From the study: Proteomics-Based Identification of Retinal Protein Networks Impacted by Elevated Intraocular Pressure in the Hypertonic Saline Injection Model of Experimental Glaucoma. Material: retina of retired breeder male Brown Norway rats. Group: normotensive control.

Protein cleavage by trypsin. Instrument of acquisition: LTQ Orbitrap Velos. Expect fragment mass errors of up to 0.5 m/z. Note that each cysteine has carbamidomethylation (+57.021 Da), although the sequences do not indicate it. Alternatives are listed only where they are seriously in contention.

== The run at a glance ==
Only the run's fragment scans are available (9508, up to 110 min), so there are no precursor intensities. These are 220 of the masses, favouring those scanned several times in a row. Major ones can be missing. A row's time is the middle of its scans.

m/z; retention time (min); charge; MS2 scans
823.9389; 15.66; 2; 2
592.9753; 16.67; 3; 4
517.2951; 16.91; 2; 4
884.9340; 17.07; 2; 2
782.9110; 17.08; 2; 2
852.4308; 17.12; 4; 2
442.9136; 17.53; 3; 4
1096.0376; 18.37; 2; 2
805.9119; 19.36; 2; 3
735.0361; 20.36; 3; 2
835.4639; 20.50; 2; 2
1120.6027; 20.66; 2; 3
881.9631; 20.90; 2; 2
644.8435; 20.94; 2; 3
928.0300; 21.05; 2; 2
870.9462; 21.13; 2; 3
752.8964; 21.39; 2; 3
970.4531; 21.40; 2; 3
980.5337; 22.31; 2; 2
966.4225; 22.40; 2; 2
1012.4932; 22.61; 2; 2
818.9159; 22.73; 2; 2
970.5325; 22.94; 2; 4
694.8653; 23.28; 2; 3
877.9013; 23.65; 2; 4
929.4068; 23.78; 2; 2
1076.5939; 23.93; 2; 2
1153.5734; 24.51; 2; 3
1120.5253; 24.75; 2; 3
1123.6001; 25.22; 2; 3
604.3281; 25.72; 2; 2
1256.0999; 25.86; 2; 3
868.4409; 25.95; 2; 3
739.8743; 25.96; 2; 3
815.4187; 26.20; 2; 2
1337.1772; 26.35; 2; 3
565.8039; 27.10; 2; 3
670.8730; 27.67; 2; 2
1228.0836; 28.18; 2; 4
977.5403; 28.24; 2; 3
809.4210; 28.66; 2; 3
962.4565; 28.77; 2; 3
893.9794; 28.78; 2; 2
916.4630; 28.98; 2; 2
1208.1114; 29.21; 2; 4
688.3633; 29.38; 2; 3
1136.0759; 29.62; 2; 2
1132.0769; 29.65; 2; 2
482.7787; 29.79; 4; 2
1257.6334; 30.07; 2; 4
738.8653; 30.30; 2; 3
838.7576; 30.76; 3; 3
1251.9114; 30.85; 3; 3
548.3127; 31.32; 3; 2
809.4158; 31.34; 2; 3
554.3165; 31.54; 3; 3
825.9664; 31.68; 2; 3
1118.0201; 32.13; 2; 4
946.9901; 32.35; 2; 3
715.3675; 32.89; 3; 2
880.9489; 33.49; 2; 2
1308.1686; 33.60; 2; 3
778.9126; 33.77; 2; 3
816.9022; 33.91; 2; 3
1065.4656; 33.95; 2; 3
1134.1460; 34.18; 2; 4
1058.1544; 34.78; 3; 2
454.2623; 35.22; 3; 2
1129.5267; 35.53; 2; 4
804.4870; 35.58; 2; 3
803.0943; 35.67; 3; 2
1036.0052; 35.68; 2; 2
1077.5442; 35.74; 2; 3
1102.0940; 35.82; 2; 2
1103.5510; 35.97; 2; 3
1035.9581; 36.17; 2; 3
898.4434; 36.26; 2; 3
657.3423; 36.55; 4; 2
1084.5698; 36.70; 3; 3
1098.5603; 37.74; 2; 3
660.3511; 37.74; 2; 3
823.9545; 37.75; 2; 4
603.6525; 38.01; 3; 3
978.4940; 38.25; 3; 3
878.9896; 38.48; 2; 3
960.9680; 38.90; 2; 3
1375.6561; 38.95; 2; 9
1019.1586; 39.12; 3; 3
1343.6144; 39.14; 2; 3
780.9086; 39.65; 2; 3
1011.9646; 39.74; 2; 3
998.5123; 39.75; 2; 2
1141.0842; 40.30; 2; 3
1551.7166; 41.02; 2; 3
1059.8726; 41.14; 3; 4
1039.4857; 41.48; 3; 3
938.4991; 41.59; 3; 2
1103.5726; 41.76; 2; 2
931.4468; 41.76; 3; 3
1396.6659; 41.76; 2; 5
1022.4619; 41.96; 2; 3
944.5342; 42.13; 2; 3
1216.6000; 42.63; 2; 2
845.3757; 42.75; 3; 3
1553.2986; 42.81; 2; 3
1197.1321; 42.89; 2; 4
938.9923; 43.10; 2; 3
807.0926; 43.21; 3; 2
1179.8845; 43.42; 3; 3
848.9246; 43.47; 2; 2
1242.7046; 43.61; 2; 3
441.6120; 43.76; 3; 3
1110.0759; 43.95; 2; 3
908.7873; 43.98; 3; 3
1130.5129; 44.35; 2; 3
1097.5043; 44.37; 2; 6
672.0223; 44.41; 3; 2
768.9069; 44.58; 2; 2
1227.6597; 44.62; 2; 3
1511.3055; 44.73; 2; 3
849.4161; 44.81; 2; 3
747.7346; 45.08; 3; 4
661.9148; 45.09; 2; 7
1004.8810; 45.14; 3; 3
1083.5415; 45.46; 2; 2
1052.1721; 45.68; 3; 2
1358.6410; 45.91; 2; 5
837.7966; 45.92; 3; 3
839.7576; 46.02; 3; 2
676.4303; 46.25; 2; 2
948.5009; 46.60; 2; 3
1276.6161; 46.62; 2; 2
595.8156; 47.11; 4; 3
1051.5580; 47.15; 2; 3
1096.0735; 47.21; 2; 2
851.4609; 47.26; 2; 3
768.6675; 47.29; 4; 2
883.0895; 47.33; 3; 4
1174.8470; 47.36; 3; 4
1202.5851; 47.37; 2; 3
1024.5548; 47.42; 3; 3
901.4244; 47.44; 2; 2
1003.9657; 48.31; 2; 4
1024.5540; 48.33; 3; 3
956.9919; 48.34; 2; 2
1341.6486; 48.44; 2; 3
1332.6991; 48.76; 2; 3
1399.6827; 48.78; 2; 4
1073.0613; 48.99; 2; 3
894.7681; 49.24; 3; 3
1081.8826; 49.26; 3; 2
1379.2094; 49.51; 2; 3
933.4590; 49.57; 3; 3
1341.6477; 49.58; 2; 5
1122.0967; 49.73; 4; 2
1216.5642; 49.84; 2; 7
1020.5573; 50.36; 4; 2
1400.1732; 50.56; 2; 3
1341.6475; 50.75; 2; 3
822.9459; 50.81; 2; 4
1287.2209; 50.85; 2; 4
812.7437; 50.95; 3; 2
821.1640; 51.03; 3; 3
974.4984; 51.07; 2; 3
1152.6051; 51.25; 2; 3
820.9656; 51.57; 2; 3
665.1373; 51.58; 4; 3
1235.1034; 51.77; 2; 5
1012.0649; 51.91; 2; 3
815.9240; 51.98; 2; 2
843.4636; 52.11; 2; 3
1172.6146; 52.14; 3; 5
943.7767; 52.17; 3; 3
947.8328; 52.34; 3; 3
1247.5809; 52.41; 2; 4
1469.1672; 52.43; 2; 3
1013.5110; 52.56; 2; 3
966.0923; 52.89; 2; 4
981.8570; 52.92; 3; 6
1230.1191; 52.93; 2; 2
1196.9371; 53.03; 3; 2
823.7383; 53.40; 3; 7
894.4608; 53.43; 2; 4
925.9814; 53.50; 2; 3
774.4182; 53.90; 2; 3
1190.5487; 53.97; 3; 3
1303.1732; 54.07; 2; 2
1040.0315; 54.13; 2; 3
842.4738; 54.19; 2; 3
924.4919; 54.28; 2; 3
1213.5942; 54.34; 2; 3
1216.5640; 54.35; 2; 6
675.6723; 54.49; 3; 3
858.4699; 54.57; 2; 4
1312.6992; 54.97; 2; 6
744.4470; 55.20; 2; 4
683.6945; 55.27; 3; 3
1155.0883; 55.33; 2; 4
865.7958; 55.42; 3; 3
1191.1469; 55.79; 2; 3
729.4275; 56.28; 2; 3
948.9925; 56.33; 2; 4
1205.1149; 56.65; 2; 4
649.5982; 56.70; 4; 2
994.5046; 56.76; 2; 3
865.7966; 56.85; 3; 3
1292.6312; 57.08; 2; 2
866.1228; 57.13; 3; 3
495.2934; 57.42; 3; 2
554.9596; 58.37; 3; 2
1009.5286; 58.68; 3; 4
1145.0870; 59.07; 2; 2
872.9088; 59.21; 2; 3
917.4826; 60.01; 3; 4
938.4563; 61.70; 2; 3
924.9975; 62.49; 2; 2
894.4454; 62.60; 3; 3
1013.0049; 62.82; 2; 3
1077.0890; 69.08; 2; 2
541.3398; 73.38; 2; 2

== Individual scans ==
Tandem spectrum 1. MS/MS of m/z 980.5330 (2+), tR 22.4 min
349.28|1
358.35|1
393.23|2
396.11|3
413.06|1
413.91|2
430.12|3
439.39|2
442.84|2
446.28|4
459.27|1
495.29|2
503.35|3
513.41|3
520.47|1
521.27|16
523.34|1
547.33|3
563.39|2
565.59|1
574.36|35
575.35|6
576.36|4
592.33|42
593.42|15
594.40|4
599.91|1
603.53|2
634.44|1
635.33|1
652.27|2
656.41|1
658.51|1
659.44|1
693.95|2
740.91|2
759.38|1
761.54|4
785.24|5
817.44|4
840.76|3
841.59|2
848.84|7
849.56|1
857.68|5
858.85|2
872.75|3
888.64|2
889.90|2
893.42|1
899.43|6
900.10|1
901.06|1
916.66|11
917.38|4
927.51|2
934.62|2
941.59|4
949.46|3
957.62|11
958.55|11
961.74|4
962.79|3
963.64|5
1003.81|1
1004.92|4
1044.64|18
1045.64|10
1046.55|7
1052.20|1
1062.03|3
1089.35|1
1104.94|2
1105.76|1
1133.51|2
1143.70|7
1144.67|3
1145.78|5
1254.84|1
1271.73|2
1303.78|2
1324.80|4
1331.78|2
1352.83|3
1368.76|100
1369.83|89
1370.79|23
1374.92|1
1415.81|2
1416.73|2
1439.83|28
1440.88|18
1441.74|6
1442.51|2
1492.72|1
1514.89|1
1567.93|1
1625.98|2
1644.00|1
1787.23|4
Candidate peptides:
#1 YTQKAPQVSTPTLVEAAR (very high, 99%)
From: Albumin (Alb, P02770)
Ion assignments:
393.23  b3
446.28  y4
503.35  b4-H2O
521.27  b4
563.39  y11-H2O++
574.36  b5-H2O
592.33  b5
593.42  b5 13C
817.44  b7
899.43  b8-NH3
916.66  b8
957.62  y9
1044.64  y10
1045.64  y10 13C
1143.70  y11
1144.67  y11 13C
1368.76  y13
1369.83  y13 13C
1439.83  y14
1440.88  y14 13C

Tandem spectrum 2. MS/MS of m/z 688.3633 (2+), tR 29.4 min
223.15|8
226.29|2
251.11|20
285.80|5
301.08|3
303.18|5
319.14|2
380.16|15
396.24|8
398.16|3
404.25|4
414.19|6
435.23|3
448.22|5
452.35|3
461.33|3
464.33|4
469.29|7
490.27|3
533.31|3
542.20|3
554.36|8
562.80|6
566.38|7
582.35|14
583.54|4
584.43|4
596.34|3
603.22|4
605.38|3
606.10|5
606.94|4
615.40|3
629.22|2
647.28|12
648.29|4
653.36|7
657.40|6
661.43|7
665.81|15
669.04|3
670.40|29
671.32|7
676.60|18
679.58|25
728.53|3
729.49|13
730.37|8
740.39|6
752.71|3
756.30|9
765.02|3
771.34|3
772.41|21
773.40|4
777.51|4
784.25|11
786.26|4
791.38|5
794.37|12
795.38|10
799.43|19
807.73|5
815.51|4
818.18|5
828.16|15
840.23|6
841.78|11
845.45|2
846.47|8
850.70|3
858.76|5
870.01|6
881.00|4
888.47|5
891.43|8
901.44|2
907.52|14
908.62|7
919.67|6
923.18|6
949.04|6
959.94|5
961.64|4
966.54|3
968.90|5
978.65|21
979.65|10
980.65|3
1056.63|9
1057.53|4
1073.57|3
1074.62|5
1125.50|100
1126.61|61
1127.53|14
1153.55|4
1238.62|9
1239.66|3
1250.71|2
Candidate peptides:
#1 HIFALFNTEQR (very high, 99%)
From: Dynamin-1 (Dnm1, P21575)
Ion assignments:
223.15  a2
251.11  b2
303.18  y2
380.16  b3-H2O
414.19  y3-H2O
469.29  b4
533.31  y4
582.35  b5
583.54  b5 13C
647.28  y5
648.29  y5 13C
679.58  p-H2O++
729.49  b6
730.37  b6 13C
794.37  y6
907.52  y7
908.62  y7 13C
978.65  y8
979.65  y8 13C
1073.57  b9
1125.50  y9
1126.61  y9 13C
1238.62  y10
1239.66  y10 13C

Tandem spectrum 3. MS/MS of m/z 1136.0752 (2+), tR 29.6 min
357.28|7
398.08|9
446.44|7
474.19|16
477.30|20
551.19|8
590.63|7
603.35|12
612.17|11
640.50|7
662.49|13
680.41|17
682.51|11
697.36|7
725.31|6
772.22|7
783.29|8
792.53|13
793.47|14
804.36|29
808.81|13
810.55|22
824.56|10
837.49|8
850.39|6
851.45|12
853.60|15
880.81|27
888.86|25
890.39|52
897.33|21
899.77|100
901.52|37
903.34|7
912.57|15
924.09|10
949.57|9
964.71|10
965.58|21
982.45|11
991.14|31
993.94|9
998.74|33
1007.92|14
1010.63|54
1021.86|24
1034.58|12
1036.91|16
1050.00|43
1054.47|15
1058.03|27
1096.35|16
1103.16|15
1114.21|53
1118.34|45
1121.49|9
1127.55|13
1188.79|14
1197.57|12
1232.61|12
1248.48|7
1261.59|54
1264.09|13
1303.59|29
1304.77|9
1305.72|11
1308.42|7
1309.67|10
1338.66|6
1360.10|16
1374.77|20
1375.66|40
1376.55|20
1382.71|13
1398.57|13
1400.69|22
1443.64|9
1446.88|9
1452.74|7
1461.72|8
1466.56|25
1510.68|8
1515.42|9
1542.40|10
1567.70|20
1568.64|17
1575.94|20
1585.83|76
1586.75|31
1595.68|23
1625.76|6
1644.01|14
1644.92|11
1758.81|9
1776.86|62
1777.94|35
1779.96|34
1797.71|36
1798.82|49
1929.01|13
Candidate peptides:
#1 ATAVMPDGQFKDISLSDYKGK (very high, 99%)
From: Peroxiredoxin-1 (Prdx1, Q63716)
Ion assignments:
446.44  a5
474.19  b5
477.30  y4-H2O
680.41  y6-NH3
697.36  y6
725.31  b8-H2O
792.53  y7-H2O
793.47  y14++ or y7-NH3
810.55  y7
897.33  y8
899.77  y16++
1010.63  y9
1034.58  b19++
1050.00  y19++
1261.59  b12
1374.77  b13
1382.71  y12-H2O
1400.69  y12
1443.64  b14-H2O
1461.72  b14
1585.83  y14
1586.75  y14 13C
1758.81  b17-H2O
1776.86  b17
1777.94  b17 13C
1929.01  y17

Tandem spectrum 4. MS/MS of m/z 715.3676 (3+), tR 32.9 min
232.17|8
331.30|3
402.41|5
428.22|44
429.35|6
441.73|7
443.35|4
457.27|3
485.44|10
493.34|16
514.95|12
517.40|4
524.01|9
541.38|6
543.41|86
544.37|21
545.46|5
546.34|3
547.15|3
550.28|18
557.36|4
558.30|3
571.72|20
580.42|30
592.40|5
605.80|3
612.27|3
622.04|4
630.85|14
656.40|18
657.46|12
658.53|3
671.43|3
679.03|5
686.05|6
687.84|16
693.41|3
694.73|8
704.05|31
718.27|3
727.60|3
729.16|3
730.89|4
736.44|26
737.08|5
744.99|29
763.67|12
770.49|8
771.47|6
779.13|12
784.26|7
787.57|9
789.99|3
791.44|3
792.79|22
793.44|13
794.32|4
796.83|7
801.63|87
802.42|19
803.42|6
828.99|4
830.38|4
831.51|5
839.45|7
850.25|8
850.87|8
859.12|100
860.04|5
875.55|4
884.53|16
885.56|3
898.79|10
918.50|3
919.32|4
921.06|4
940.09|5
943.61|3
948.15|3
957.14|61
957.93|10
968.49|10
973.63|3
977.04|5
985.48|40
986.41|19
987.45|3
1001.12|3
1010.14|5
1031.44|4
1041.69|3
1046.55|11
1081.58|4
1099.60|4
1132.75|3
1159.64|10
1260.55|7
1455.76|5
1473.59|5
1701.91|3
Candidate peptides:
#1 KACADATLSQITNNIDPVGR (very high, 99%)
From: Guanine nucleotide-binding protein G(I)/G(S)/G(T) subunit beta-1 (Gnb1, P54311)
Ion assignments:
232.17  y2
331.30  y3
428.22  y4
429.35  y4 13C
493.34  y9++
514.95  b10-H2O++
524.01  b10++
543.41  y5
544.37  y5 13C
550.28  y10++
571.72  b11-H2O++ or b11-NH3++
580.42  b11++
630.85  b12++
656.40  y6
687.84  b13++
718.27  b7
744.99  b14++
770.49  y7
792.79  b15-H2O++ or b15-NH3++
801.63  b15++
831.51  b8
859.12  b16++
884.53  y8
885.56  y8 13C
918.50  b9
957.14  b18++
968.49  y9-NH3
985.48  y9
986.41  y9 13C
1046.55  b10
1159.64  b11
1260.55  b12

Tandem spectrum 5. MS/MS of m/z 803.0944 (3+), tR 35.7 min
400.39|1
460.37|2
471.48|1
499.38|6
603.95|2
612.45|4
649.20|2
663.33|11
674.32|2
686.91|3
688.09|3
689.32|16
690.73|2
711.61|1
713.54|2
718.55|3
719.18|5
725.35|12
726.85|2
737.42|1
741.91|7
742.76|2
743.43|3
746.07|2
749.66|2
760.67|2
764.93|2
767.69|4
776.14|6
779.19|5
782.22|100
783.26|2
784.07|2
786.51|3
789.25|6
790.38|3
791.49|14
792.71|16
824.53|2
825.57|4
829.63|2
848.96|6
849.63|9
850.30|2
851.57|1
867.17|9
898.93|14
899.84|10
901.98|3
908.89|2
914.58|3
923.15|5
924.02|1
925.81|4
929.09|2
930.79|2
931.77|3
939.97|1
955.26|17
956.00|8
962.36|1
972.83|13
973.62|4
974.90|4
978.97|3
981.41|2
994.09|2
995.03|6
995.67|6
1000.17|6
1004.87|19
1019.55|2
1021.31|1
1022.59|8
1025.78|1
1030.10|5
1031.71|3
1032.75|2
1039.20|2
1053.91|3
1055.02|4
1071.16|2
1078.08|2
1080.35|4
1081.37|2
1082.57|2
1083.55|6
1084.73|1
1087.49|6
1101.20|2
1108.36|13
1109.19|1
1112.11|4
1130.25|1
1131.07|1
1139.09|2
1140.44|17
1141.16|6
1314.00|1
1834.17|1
Candidate peptides:
#1 KGDVVIVLTGWRPGSGFTNTM(+15.99)R (very high, 98%)
From: Pyruvate kinase PKM (Pkm, P11980)
Ion assignments:
499.38  b5
612.45  b6
663.33  b12++
741.91  y13++
792.71  y14++
848.96  y15++
898.93  y16++
955.26  y17++
995.67  y18-H2O++
1004.87  y18++
1083.55  y10
1084.73  y10 13C
1108.36  b21-H2O++
1140.44  y21++

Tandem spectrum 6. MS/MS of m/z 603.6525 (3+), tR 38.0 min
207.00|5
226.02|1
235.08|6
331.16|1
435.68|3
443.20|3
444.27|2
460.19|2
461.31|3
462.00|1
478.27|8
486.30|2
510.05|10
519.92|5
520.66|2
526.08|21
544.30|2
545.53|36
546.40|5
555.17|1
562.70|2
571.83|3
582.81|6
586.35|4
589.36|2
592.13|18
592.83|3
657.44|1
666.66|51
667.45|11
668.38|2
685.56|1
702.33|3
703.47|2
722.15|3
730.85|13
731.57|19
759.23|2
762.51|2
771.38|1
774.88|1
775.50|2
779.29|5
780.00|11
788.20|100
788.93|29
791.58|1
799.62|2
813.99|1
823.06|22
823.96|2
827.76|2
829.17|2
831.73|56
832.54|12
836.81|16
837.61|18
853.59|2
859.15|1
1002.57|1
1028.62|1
Candidate peptides:
#1 FSNEEIAMATVTALRR (very high, 99%)
From: Fructose-bisphosphate aldolase A (Aldoa, P05065)
Ion assignments:
207.00  a2
235.08  b2
478.27  b4
510.05  y9++
526.08  y14+++
545.53  y10++
592.83  y11-H2O++
666.66  y12++
702.33  b6-H2O
703.47  b6-H2O 13C
730.85  y13++ or b14-H2O++
788.20  y14++
831.73  y15++

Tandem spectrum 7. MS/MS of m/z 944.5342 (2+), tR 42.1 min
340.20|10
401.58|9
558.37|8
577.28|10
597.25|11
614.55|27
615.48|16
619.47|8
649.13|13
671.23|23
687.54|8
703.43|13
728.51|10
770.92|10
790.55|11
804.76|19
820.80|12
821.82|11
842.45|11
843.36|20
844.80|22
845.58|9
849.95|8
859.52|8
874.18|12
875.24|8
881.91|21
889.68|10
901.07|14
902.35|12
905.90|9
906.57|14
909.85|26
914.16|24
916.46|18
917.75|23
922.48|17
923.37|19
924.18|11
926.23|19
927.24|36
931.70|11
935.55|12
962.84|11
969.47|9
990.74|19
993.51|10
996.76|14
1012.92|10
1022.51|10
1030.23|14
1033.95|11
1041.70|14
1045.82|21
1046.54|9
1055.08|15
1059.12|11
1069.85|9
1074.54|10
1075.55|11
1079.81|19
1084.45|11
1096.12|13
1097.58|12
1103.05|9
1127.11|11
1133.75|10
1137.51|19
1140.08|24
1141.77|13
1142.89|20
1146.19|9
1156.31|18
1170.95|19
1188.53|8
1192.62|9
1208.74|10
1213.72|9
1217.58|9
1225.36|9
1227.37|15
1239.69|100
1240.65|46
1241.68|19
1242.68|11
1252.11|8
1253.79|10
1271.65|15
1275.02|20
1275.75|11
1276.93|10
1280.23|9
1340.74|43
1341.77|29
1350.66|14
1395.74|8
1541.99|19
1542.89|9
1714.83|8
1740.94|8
Candidate peptides:
#1 TFVSITPAEVGVLVGKDR (high, 90%)
From: Profilin-1 (Pfn1, P62963)
Ion assignments:
687.54  y6
728.51  b7-H2O
770.92  y15++
843.36  y8
935.55  p-H2O++
1239.69  y12
1240.65  y12 13C
1340.74  y13
1341.77  y13 13C
1395.74  b14-H2O

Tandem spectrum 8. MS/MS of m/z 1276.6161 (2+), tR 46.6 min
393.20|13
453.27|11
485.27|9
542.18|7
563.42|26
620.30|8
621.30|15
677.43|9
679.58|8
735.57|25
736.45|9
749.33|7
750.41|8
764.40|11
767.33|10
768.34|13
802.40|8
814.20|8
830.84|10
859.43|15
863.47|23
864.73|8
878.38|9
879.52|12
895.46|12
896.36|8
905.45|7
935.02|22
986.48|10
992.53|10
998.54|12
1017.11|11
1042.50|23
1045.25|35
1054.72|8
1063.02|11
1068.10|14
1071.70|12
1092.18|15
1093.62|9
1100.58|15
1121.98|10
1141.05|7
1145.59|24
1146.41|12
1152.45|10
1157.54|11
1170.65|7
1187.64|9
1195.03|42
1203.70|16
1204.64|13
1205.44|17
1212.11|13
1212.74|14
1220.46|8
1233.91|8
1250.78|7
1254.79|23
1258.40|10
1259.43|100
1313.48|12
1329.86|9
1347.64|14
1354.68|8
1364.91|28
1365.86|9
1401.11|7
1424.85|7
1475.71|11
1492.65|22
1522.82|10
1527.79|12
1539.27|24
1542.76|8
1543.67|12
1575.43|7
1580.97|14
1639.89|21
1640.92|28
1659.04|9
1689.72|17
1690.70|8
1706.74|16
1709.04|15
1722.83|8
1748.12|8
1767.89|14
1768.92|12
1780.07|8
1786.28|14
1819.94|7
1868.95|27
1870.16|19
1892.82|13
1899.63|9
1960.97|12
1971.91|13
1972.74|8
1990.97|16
Candidate peptides:
#1 EGYNGYTGAFQCLVEKGDVAFVK (very high, 99%)
From: Serotransferrin (Tf, P12346)
Ion assignments:
393.20  y3
563.42  y5
735.57  y7
736.45  y7 13C
767.33  b7-H2O
768.34  b7-NH3
863.47  y8
895.46  b9-H2O
935.02  y17++
992.53  y9
1042.50  b10-H2O
1045.25  y19++ or b19++
1170.65  b11-H2O
1187.64  y11-NH3
1195.03  b22-H2O++ or b22-NH3++
1212.11  y22++
1492.65  y13
1542.76  b14-H2O
1543.67  b14-NH3
1639.89  y14
1689.72  b15
1690.70  b15 13C
1767.89  y16
1768.92  y16 13C
1868.95  y17
1971.91  b18-H2O
1972.74  b18-H2O 13C

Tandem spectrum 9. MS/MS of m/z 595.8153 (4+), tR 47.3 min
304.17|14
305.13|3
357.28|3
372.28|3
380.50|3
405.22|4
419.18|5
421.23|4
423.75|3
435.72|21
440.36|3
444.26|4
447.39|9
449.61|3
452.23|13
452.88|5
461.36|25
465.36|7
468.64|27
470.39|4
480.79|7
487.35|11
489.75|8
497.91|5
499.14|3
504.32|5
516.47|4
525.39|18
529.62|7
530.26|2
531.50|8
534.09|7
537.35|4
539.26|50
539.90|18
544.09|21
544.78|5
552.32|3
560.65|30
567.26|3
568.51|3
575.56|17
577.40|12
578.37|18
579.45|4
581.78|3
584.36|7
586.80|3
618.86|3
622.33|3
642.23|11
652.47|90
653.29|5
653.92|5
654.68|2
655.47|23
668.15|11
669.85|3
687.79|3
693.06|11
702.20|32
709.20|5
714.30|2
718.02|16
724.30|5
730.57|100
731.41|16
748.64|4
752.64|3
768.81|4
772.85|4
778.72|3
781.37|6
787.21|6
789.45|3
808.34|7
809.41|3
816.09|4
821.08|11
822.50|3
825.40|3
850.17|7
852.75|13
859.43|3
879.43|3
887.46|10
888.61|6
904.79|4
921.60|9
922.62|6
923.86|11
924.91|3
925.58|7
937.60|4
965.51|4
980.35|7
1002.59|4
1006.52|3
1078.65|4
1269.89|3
Candidate peptides:
#1 VNHALSEGLGVIACIGEKLDER (very high, 99%)
From: Triosephosphate isomerase (Tpi1, P48500)
Ion assignments:
304.17  y2
419.18  y3
461.36  b9++
468.64  y12+++
487.35  y13+++
539.26  b11++
544.09  y15+++
560.65  y9++
622.33  b6
642.23  y5-H2O
652.47  y11++
693.06  y12-H2O++ or b20+++
702.20  y12++
730.57  y13++
789.45  y6
808.34  b8
809.41  b8 13C
921.60  b9
922.62  b9 13C
923.86  y17++

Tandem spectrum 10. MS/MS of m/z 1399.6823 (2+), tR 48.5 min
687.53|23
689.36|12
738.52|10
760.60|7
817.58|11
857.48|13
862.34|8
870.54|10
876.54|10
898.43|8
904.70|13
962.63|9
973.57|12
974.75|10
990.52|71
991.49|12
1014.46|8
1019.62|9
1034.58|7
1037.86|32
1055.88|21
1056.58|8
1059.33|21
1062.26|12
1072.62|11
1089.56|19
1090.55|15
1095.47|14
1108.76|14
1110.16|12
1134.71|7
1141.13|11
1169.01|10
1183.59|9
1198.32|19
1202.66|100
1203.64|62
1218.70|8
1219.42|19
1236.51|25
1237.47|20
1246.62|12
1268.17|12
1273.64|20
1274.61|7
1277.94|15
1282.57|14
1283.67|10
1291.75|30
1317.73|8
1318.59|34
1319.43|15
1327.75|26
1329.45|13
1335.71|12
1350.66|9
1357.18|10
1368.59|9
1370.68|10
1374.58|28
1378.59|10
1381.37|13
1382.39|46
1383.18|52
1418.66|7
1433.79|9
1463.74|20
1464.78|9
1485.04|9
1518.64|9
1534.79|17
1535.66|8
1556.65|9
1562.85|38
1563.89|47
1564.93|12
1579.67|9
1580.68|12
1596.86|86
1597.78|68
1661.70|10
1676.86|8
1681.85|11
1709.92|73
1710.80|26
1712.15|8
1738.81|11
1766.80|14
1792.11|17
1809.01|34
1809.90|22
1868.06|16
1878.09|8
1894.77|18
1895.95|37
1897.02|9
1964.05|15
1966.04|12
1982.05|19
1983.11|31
Candidate peptides:
#1 SGPFGQIFRPDNFVFGQSGAGNNWAK (very high, 99%)
From: Tubulin beta-5 chain (Tubb5, P69897) (or a close relative)
Ion assignments:
687.53  b7
689.36  y6
760.60  y7
817.58  y8 or b8-NH3
962.63  a9
973.57  b9-NH3
990.52  b9
991.49  b9 13C
1056.58  y19++
1089.56  y11
1090.55  y11 13C
1202.66  b11
1203.64  b11 13C
1236.51  y12
1237.47  y12 13C
1327.75  y24++
1335.71  y13
1463.74  b13
1562.85  b14
1596.86  y15
1597.78  y15 13C
1709.92  b15
1710.80  b15 13C
1809.01  y17
1809.90  y17 13C
1878.09  b17-NH3
1964.05  b18-H2O
1982.05  b18

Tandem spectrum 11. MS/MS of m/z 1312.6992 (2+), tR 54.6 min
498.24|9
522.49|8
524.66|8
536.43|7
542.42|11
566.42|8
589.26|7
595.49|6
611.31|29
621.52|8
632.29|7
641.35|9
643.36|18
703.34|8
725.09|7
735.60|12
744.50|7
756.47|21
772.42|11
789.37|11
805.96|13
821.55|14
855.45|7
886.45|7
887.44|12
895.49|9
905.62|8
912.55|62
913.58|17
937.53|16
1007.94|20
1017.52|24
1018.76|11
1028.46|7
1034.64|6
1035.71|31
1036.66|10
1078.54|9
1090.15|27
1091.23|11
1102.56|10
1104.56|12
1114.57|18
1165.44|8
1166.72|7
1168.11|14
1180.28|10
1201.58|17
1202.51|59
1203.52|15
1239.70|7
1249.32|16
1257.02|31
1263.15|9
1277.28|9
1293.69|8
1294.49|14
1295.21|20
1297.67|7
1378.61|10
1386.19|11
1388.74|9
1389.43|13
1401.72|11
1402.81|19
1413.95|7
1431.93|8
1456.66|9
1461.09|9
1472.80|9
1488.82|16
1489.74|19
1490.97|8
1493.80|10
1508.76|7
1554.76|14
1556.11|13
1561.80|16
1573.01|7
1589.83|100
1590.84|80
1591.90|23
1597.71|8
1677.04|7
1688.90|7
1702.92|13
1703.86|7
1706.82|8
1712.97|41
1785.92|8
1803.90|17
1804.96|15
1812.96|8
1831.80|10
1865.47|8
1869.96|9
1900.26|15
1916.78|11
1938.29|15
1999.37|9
Candidate peptides:
#1 IPADVDPLTITSSLSSDGVLTVNGPR (very high, 99%)
From: Alpha-crystallin B chain (Cryab, P23928)
Ion assignments:
542.42  y5
611.31  b6
643.36  y6
756.47  y7
821.55  b8
855.45  y8
895.49  y9-NH3
912.55  y9
913.58  y9 13C
1017.52  b10-H2O
1035.71  b10
1036.66  b10 13C
1114.57  y11
1201.58  y12
1297.67  y13-NH3
1401.72  y14
1488.82  y15
1589.83  y16
1590.84  y16 13C
1597.71  b16
1702.92  y17
1703.86  y17 13C
1712.97  b17
1785.92  y18-H2O
1803.90  y18
1804.96  y18 13C

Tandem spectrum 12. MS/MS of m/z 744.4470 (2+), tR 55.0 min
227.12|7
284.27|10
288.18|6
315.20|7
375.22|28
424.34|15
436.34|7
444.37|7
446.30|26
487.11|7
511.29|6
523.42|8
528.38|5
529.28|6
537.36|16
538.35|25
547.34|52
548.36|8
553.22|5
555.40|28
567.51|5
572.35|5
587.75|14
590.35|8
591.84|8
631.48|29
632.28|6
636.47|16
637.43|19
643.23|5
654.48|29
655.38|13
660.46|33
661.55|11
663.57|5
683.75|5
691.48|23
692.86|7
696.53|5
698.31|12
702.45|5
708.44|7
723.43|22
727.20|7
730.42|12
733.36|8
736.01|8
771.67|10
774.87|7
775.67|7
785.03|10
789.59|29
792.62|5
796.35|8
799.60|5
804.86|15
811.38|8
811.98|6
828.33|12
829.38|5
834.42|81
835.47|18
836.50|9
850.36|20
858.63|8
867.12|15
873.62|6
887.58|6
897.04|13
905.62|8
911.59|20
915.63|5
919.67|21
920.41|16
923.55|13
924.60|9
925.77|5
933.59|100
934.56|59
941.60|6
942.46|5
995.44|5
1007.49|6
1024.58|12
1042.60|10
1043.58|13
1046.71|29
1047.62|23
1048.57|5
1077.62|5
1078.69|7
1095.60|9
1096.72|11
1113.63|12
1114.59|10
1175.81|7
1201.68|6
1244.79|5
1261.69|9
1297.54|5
Candidate peptides:
#1 LISQIVSSITASLR (very high, 99%)
From: Tubulin alpha-1B chain (Tuba1b, Q6P9V9) (or a close relative)
Ion assignments:
227.12  b2
288.18  y2
375.22  y3
424.34  b4-H2O
446.30  y4
529.28  y5-H2O
537.36  b5-H2O
538.35  b5-NH3
547.34  y5
548.36  y5 13C
555.40  b5
631.48  y12++
636.47  b6-H2O
637.43  b6-NH3
654.48  b6
655.38  b6 13C
660.46  y6
661.55  y6 13C
723.43  b7-H2O
730.42  y7-NH3
834.42  y8
835.47  y8 13C
915.63  y9-H2O
923.55  b9-H2O
933.59  y9
934.56  y9 13C
941.60  b9
1024.58  b10-H2O
1042.60  b10
1046.71  y10
1047.62  y10 13C
1095.60  b11-H2O
1096.72  b11-NH3
1113.63  b11
1114.59  b11 13C
1244.79  y12-NH3
1261.69  y12

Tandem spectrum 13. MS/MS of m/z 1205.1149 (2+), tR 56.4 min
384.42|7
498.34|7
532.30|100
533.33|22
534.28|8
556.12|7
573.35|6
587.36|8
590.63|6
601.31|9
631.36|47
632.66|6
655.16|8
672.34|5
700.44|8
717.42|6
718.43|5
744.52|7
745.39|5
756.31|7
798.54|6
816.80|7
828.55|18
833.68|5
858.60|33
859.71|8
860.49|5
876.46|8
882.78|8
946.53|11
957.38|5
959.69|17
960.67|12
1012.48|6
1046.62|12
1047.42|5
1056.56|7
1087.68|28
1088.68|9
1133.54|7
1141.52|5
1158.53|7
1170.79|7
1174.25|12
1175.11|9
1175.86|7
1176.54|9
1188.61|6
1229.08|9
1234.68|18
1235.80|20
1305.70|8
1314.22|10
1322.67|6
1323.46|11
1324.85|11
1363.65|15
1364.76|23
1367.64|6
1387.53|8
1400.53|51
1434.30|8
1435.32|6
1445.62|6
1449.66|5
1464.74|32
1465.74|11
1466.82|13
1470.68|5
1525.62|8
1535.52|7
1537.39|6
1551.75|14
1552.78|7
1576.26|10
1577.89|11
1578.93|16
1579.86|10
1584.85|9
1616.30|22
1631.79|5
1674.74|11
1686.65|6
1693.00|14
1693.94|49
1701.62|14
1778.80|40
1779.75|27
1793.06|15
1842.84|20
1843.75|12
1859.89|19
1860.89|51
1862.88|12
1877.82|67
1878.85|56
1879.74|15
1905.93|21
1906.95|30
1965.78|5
Candidate peptides:
#1 FDGALNVDLTEFQTNLVPYPR (very high, 99%)
From: Tubulin alpha-1A chain (Tuba1a, P68370) (or a close relative)
Ion assignments:
532.30  y4
533.33  y4 13C
601.31  b6-NH3
631.36  y5
700.44  b7-NH3
717.42  b7
744.52  y6
858.60  y7
859.71  y7 13C
959.69  y8
960.67  y8 13C
1046.62  b10
1047.42  b10 13C
1087.68  y9
1088.68  y9 13C
1158.53  b11-NH3
1234.68  y10
1305.70  b12-NH3
1322.67  b12
1363.65  y11
1464.74  y12
1465.74  y12 13C
1551.75  b14
1552.78  b14 13C
1577.89  y13
1693.00  y14
1778.80  b16
1779.75  b16 13C
1859.89  b17-H2O
1860.89  b17-NH3
1877.82  b17
1878.85  b17 13C
1905.93  y16

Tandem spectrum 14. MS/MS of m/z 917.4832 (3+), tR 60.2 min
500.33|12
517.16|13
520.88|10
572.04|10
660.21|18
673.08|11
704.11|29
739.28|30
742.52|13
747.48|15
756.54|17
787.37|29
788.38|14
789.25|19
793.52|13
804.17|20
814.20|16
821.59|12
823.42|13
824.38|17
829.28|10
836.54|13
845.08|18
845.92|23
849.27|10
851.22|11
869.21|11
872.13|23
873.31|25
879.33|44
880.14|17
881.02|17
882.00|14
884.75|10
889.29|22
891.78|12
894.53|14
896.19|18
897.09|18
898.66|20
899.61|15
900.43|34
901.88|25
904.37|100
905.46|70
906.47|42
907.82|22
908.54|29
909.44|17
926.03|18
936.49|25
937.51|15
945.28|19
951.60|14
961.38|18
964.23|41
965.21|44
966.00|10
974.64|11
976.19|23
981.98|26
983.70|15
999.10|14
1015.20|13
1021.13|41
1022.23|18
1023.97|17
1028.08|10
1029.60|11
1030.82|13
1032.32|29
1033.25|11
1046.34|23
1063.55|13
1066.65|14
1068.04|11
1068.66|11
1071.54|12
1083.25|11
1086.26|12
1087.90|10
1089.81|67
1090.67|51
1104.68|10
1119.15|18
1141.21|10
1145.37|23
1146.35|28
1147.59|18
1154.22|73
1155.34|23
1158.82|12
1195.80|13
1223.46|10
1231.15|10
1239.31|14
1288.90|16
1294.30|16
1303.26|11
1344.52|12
Candidate peptides:
#1 DNTIEHLLPLFLAQLKDECPEVR (very high, 99%)
From: Protein phosphatase 2 scaffold subunit A alpha (Ppp2r1a, A0ABK0M661)
Ion assignments:
500.33  y4
660.21  y5
739.28  b13++
789.25  y6
879.33  y22+++
904.37  y7
905.46  y7 13C
907.82  y15++
936.49  b8
937.51  b8 13C
964.23  y16++
1021.13  y17++
1032.32  y8
1089.81  y18++
1145.37  y9
1146.35  b10
1154.22  y19++
1344.52  y11

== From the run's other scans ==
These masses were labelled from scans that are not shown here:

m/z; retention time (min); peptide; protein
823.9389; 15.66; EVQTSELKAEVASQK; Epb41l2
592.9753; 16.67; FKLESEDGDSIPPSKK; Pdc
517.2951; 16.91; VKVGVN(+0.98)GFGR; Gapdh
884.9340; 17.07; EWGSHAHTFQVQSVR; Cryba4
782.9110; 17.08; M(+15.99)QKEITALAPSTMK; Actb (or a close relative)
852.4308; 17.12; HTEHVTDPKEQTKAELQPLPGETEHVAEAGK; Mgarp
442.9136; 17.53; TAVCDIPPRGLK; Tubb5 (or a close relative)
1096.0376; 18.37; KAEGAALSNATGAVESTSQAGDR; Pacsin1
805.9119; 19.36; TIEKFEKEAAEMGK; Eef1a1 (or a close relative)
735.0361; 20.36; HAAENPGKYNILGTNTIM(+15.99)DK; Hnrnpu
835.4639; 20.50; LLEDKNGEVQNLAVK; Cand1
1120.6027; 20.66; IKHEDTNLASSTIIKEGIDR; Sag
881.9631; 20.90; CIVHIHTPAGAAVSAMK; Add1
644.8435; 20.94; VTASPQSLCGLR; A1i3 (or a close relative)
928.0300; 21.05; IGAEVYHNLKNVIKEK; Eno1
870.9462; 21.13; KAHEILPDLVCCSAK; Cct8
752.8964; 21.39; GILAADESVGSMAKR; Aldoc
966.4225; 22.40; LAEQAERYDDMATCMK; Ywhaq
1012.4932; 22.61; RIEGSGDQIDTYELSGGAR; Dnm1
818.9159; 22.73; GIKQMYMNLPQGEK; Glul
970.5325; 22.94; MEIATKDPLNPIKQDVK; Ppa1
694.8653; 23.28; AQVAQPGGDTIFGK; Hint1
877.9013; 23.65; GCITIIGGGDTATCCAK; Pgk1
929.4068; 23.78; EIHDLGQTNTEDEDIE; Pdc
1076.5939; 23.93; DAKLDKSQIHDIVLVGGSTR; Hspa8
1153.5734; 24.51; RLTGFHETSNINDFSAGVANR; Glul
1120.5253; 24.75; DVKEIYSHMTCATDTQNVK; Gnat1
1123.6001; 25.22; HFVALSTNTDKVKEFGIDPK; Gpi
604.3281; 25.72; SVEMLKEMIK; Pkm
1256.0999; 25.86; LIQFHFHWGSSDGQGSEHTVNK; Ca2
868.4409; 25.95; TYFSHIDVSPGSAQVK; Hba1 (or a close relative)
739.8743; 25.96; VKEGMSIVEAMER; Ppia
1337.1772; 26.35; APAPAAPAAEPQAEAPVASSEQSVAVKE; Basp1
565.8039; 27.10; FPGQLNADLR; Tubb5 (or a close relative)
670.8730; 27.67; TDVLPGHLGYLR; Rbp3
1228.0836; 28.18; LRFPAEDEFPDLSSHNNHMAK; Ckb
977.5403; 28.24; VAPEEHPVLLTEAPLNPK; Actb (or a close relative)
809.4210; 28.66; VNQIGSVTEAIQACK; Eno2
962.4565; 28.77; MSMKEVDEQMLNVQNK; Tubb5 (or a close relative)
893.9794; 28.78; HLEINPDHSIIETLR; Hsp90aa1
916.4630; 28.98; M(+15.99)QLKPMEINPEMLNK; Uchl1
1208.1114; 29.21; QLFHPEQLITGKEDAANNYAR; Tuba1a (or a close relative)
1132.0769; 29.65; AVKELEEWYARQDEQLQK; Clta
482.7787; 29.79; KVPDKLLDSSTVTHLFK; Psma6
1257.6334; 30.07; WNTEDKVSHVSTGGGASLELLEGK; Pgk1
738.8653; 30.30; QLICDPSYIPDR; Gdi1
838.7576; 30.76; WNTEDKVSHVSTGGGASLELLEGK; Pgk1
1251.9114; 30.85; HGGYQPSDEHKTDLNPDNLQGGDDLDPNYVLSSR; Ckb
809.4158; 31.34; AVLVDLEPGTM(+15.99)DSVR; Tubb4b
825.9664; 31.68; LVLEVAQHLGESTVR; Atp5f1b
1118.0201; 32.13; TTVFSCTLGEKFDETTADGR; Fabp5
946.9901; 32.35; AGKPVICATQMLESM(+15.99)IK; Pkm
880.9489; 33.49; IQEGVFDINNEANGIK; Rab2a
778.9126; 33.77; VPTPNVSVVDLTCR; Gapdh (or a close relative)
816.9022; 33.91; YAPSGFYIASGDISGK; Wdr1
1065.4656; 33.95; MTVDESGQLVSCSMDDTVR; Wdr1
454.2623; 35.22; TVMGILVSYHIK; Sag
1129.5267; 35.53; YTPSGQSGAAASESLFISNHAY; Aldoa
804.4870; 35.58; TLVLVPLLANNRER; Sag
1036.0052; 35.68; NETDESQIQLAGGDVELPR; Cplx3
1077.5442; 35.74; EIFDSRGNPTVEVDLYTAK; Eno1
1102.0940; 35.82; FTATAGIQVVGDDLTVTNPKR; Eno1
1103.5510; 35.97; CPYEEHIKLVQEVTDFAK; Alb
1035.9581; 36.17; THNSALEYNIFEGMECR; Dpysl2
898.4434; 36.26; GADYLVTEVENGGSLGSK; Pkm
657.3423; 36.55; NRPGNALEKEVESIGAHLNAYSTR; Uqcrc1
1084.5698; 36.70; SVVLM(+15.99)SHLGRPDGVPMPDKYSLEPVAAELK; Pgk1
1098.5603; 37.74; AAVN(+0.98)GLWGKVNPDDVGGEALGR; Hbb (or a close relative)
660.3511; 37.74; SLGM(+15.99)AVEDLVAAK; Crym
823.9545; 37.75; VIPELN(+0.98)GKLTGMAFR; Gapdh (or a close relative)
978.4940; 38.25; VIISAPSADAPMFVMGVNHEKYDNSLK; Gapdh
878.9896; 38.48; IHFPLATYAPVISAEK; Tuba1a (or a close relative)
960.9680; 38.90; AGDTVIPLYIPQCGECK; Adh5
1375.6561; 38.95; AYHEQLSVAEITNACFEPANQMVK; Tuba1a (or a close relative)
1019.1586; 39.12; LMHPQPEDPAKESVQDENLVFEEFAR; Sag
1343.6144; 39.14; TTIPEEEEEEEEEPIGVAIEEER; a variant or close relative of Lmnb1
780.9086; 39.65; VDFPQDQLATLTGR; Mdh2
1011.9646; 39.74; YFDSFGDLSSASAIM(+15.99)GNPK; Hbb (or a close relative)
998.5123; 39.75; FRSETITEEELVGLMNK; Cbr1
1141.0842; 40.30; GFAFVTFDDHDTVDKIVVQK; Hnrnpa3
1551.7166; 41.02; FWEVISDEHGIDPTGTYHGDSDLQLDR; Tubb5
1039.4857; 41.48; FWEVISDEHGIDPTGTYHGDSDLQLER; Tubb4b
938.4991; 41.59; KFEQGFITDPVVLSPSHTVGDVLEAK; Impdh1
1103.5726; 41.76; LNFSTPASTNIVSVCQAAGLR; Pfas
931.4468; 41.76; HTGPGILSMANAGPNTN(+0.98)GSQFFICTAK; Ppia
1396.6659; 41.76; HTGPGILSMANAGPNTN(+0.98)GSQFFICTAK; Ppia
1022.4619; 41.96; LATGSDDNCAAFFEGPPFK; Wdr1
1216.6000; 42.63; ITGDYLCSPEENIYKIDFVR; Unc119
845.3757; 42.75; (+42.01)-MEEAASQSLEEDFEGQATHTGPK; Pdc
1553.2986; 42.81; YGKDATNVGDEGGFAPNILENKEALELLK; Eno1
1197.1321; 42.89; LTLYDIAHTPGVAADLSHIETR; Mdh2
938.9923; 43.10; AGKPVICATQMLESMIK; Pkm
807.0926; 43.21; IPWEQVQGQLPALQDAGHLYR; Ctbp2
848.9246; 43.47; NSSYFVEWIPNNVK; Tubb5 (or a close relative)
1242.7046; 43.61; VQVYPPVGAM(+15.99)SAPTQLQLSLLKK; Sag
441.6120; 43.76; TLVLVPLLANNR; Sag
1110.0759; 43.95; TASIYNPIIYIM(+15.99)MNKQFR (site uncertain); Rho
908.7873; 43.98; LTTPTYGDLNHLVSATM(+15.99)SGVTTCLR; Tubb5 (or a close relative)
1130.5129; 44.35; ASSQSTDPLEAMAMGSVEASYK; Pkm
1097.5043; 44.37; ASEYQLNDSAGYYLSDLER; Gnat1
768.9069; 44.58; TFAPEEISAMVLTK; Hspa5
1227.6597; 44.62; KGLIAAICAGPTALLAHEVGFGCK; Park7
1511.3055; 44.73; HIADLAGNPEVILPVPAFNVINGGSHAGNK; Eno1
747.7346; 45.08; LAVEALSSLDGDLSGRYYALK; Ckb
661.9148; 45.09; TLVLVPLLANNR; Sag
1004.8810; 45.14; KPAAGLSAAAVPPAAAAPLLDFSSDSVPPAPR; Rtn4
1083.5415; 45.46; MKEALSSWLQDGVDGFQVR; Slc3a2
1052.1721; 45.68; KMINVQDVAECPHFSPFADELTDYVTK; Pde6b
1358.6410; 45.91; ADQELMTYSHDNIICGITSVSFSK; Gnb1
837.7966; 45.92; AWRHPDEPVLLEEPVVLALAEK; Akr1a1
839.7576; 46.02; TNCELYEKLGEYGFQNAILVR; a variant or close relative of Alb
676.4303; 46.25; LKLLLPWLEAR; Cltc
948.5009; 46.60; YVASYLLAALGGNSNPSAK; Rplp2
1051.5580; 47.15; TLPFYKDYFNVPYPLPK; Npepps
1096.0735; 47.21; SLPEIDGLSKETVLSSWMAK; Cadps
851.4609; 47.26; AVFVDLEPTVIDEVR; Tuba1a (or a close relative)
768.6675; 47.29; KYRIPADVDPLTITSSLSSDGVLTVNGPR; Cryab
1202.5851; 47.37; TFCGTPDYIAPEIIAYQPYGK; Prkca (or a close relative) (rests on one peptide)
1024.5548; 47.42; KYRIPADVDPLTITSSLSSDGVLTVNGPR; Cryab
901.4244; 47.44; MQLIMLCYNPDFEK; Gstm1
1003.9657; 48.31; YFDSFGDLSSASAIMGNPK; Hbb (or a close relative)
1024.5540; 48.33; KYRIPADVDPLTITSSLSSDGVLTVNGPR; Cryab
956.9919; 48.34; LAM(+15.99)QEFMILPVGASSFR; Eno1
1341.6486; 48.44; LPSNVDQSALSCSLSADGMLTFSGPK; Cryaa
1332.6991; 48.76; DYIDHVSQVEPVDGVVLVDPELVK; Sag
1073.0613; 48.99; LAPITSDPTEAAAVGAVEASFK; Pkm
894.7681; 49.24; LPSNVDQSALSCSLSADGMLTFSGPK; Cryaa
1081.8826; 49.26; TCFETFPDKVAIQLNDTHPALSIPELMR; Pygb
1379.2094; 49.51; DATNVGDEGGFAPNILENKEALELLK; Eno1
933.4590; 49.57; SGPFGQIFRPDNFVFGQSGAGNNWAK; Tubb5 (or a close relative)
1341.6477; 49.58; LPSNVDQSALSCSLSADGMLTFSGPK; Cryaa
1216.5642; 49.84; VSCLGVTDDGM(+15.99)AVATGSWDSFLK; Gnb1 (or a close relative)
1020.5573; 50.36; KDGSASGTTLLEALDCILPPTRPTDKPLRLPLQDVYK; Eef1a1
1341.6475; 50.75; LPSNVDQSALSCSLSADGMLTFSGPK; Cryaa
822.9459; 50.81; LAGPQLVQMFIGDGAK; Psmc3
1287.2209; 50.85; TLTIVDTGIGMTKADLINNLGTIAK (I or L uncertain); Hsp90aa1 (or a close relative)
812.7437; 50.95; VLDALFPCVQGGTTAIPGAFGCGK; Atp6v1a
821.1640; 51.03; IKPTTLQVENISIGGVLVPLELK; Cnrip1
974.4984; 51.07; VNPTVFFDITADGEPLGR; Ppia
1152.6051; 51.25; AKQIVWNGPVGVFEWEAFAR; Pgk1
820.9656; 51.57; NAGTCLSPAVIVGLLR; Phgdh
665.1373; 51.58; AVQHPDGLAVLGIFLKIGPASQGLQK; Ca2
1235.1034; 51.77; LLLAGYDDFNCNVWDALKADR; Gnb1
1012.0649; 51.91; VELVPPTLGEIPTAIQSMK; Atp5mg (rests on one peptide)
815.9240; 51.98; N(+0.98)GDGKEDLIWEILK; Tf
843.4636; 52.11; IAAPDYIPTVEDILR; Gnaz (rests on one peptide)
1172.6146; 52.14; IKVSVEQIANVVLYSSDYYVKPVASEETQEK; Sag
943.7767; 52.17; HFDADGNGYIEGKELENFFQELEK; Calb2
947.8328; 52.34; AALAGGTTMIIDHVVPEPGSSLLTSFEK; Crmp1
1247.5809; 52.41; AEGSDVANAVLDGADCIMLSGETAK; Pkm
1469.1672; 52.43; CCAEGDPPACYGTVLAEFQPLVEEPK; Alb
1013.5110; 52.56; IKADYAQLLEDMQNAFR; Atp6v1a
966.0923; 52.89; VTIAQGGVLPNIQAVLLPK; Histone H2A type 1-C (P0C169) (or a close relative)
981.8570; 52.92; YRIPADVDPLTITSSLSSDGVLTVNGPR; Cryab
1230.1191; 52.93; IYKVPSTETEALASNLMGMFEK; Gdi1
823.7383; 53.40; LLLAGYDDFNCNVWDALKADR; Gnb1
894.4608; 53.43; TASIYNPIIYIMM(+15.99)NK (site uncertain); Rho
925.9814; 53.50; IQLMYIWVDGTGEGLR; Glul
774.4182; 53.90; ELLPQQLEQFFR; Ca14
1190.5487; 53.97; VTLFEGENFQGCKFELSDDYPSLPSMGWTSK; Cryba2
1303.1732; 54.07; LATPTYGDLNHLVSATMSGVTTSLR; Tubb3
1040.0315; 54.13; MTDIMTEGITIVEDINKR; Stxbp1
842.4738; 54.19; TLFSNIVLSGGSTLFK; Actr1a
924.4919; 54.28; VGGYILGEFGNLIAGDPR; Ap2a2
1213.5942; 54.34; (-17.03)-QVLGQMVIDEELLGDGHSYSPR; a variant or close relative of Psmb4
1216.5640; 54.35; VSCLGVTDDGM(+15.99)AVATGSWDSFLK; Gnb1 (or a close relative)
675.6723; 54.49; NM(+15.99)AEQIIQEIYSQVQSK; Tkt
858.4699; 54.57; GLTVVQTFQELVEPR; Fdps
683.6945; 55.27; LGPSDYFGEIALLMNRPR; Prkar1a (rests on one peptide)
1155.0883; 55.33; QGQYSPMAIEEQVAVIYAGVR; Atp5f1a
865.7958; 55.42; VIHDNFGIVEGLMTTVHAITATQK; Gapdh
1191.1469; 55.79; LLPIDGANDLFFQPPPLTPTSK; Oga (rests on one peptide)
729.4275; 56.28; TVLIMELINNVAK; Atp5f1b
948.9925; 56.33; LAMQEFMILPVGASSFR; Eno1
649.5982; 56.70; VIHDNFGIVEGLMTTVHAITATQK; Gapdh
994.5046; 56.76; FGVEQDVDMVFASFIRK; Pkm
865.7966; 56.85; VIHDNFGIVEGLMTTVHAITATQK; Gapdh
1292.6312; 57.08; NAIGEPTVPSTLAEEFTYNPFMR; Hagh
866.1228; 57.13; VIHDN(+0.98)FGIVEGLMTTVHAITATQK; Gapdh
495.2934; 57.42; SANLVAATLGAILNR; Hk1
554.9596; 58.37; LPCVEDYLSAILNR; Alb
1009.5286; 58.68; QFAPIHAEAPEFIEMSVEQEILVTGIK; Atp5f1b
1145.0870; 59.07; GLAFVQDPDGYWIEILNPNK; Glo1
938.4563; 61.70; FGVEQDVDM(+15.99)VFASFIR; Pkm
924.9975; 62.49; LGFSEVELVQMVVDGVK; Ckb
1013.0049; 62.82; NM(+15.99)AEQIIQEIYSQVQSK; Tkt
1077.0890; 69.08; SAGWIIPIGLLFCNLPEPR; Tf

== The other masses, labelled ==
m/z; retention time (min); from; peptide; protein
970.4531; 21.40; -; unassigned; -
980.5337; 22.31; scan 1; YTQKAPQVSTPTLVEAAR; Alb
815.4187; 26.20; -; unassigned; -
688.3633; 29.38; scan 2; HIFALFNTEQR; Dnm1
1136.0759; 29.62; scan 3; ATAVMPDGQFKDISLSDYKGK; Prdx1
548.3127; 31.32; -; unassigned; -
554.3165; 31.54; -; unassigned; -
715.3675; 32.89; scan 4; KACADATLSQITNNIDPVGR; Gnb1
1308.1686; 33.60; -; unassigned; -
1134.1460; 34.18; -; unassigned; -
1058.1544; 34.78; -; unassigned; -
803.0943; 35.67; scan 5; KGDVVIVLTGWRPGSGFTNTM(+15.99)R; Pkm
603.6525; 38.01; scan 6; FSNEEIAMATVTALRR; Aldoa
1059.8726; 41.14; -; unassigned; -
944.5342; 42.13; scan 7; TFVSITPAEVGVLVGKDR; Pfn1
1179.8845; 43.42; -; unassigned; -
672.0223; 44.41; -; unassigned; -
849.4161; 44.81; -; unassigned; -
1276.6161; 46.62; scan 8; EGYNGYTGAFQCLVEKGDVAFVK; Tf
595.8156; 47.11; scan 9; VNHALSEGLGVIACIGEKLDER; Tpi1
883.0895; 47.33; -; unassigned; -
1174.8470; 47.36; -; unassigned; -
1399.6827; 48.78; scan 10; SGPFGQIFRPDNFVFGQSGAGNNWAK; Tubb5 (or a close relative)
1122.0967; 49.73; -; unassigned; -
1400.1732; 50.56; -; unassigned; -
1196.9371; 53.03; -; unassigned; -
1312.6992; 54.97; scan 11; IPADVDPLTITSSLSSDGVLTVNGPR; Cryab
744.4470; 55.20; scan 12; LISQIVSSITASLR; Tuba1b (or a close relative)
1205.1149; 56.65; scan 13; FDGALNVDLTEFQTNLVPYPR; Tuba1a (or a close relative)
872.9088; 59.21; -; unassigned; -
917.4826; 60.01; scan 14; DNTIEHLLPLFLAQLKDECPEVR; Ppp2r1a
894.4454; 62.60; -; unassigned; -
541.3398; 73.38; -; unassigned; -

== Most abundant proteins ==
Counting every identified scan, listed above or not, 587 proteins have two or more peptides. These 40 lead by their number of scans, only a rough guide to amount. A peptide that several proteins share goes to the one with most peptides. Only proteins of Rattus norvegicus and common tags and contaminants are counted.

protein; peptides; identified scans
Glyceraldehyde-3-phosphate dehydrogenase (Gapdh, P04797); 31; 243
Alpha-enolase (Eno1, P04764); 33; 167
Guanine nucleotide-binding protein G(I)/G(S)/G(T) subunit beta-1 (Gnb1, P54311); 20; 149
Pyruvate kinase PKM (Pkm, P11980); 41; 130
Tubulin beta-5 chain (Tubb5, P69897); 37; 127
Actin, cytoplasmic 1 (Actb, P60711); 22; 125
S-arrestin (Sag, P15887); 29; 99
Alpha-crystallin A chain (Cryaa, P24623); 14; 99
Tubulin alpha-1A chain (Tuba1a, P68370) (or a close relative); 24; 98
Creatine kinase B-type (Ckb, P07335); 24; 83
G protein subunit alpha transducin 1 (Gnat1, D3ZSS5); 23; 74
Clathrin heavy chain 1 (Cltc, P11442); 41; 73
Albumin (Alb, P02770); 36; 71
Phosphoglycerate kinase 1 (Pgk1, P16617); 26; 68
Transketolase (Tkt, P50137); 32; 67
Glutamine synthetase (Glul, P09606); 20; 58
Retinol-binding protein 3 (Rbp3, G3V8Q4); 33; 54
Heat shock protein HSP 90-alpha (Hsp90aa1, P82995); 32; 54
ATP synthase F(1) complex catalytic subunit beta, mitochondrial (Atp5f1b, P10719); 23; 53
Fructose-bisphosphate aldolase A (Aldoa, P05065); 19; 52
Ciliary rootlet coiled-coil, rootletin (Crocc, A0A8I5ZM97); 38; 50
Sodium/potassium-transporting ATPase subunit alpha-3 (Atp1a3, P06687); 31; 50
Vimentin (Vim, P31000); 29; 49
Beta-crystallin B2 (Crybb2, P62697); 21; 49
Fructose-bisphosphate aldolase C (Aldoc, P09117); 26; 48
Alpha-crystallin B chain (Cryab, P23928); 16; 47
Heat shock cognate 71 kDa protein (Hspa8, P63018); 24; 46
Dihydropyrimidinase-related protein 2 (Dpysl2, P47942); 21; 46
Ubiquitin-like modifier-activating enzyme 1 (Uba1, Q5U300); 27; 43
Vesicle-fusing ATPase (Nsf, Q9QUL6); 28; 42
Rab GDP dissociation inhibitor alpha (Gdi1, P50398); 24; 41
Glucose-6-phosphate isomerase (Gpi, Q6P6V0); 21; 41
Aspartate aminotransferase, cytoplasmic (Got1, P13221); 26; 40
Triosephosphate isomerase (Tpi1, P48500); 20; 39
Serotransferrin (Tf, P12346); 23; 37
L-lactate dehydrogenase A chain (Ldha, P04642); 21; 37
Gamma-enolase (Eno2, P07323); 19; 37
V-type proton ATPase catalytic subunit A (Atp6v1a, A0A1W2Q641); 18; 36
Peptidyl-prolyl cis-trans isomerase A (Ppia, P10111); 12; 36
Hemoglobin subunit beta-2 (P11517); 19; 35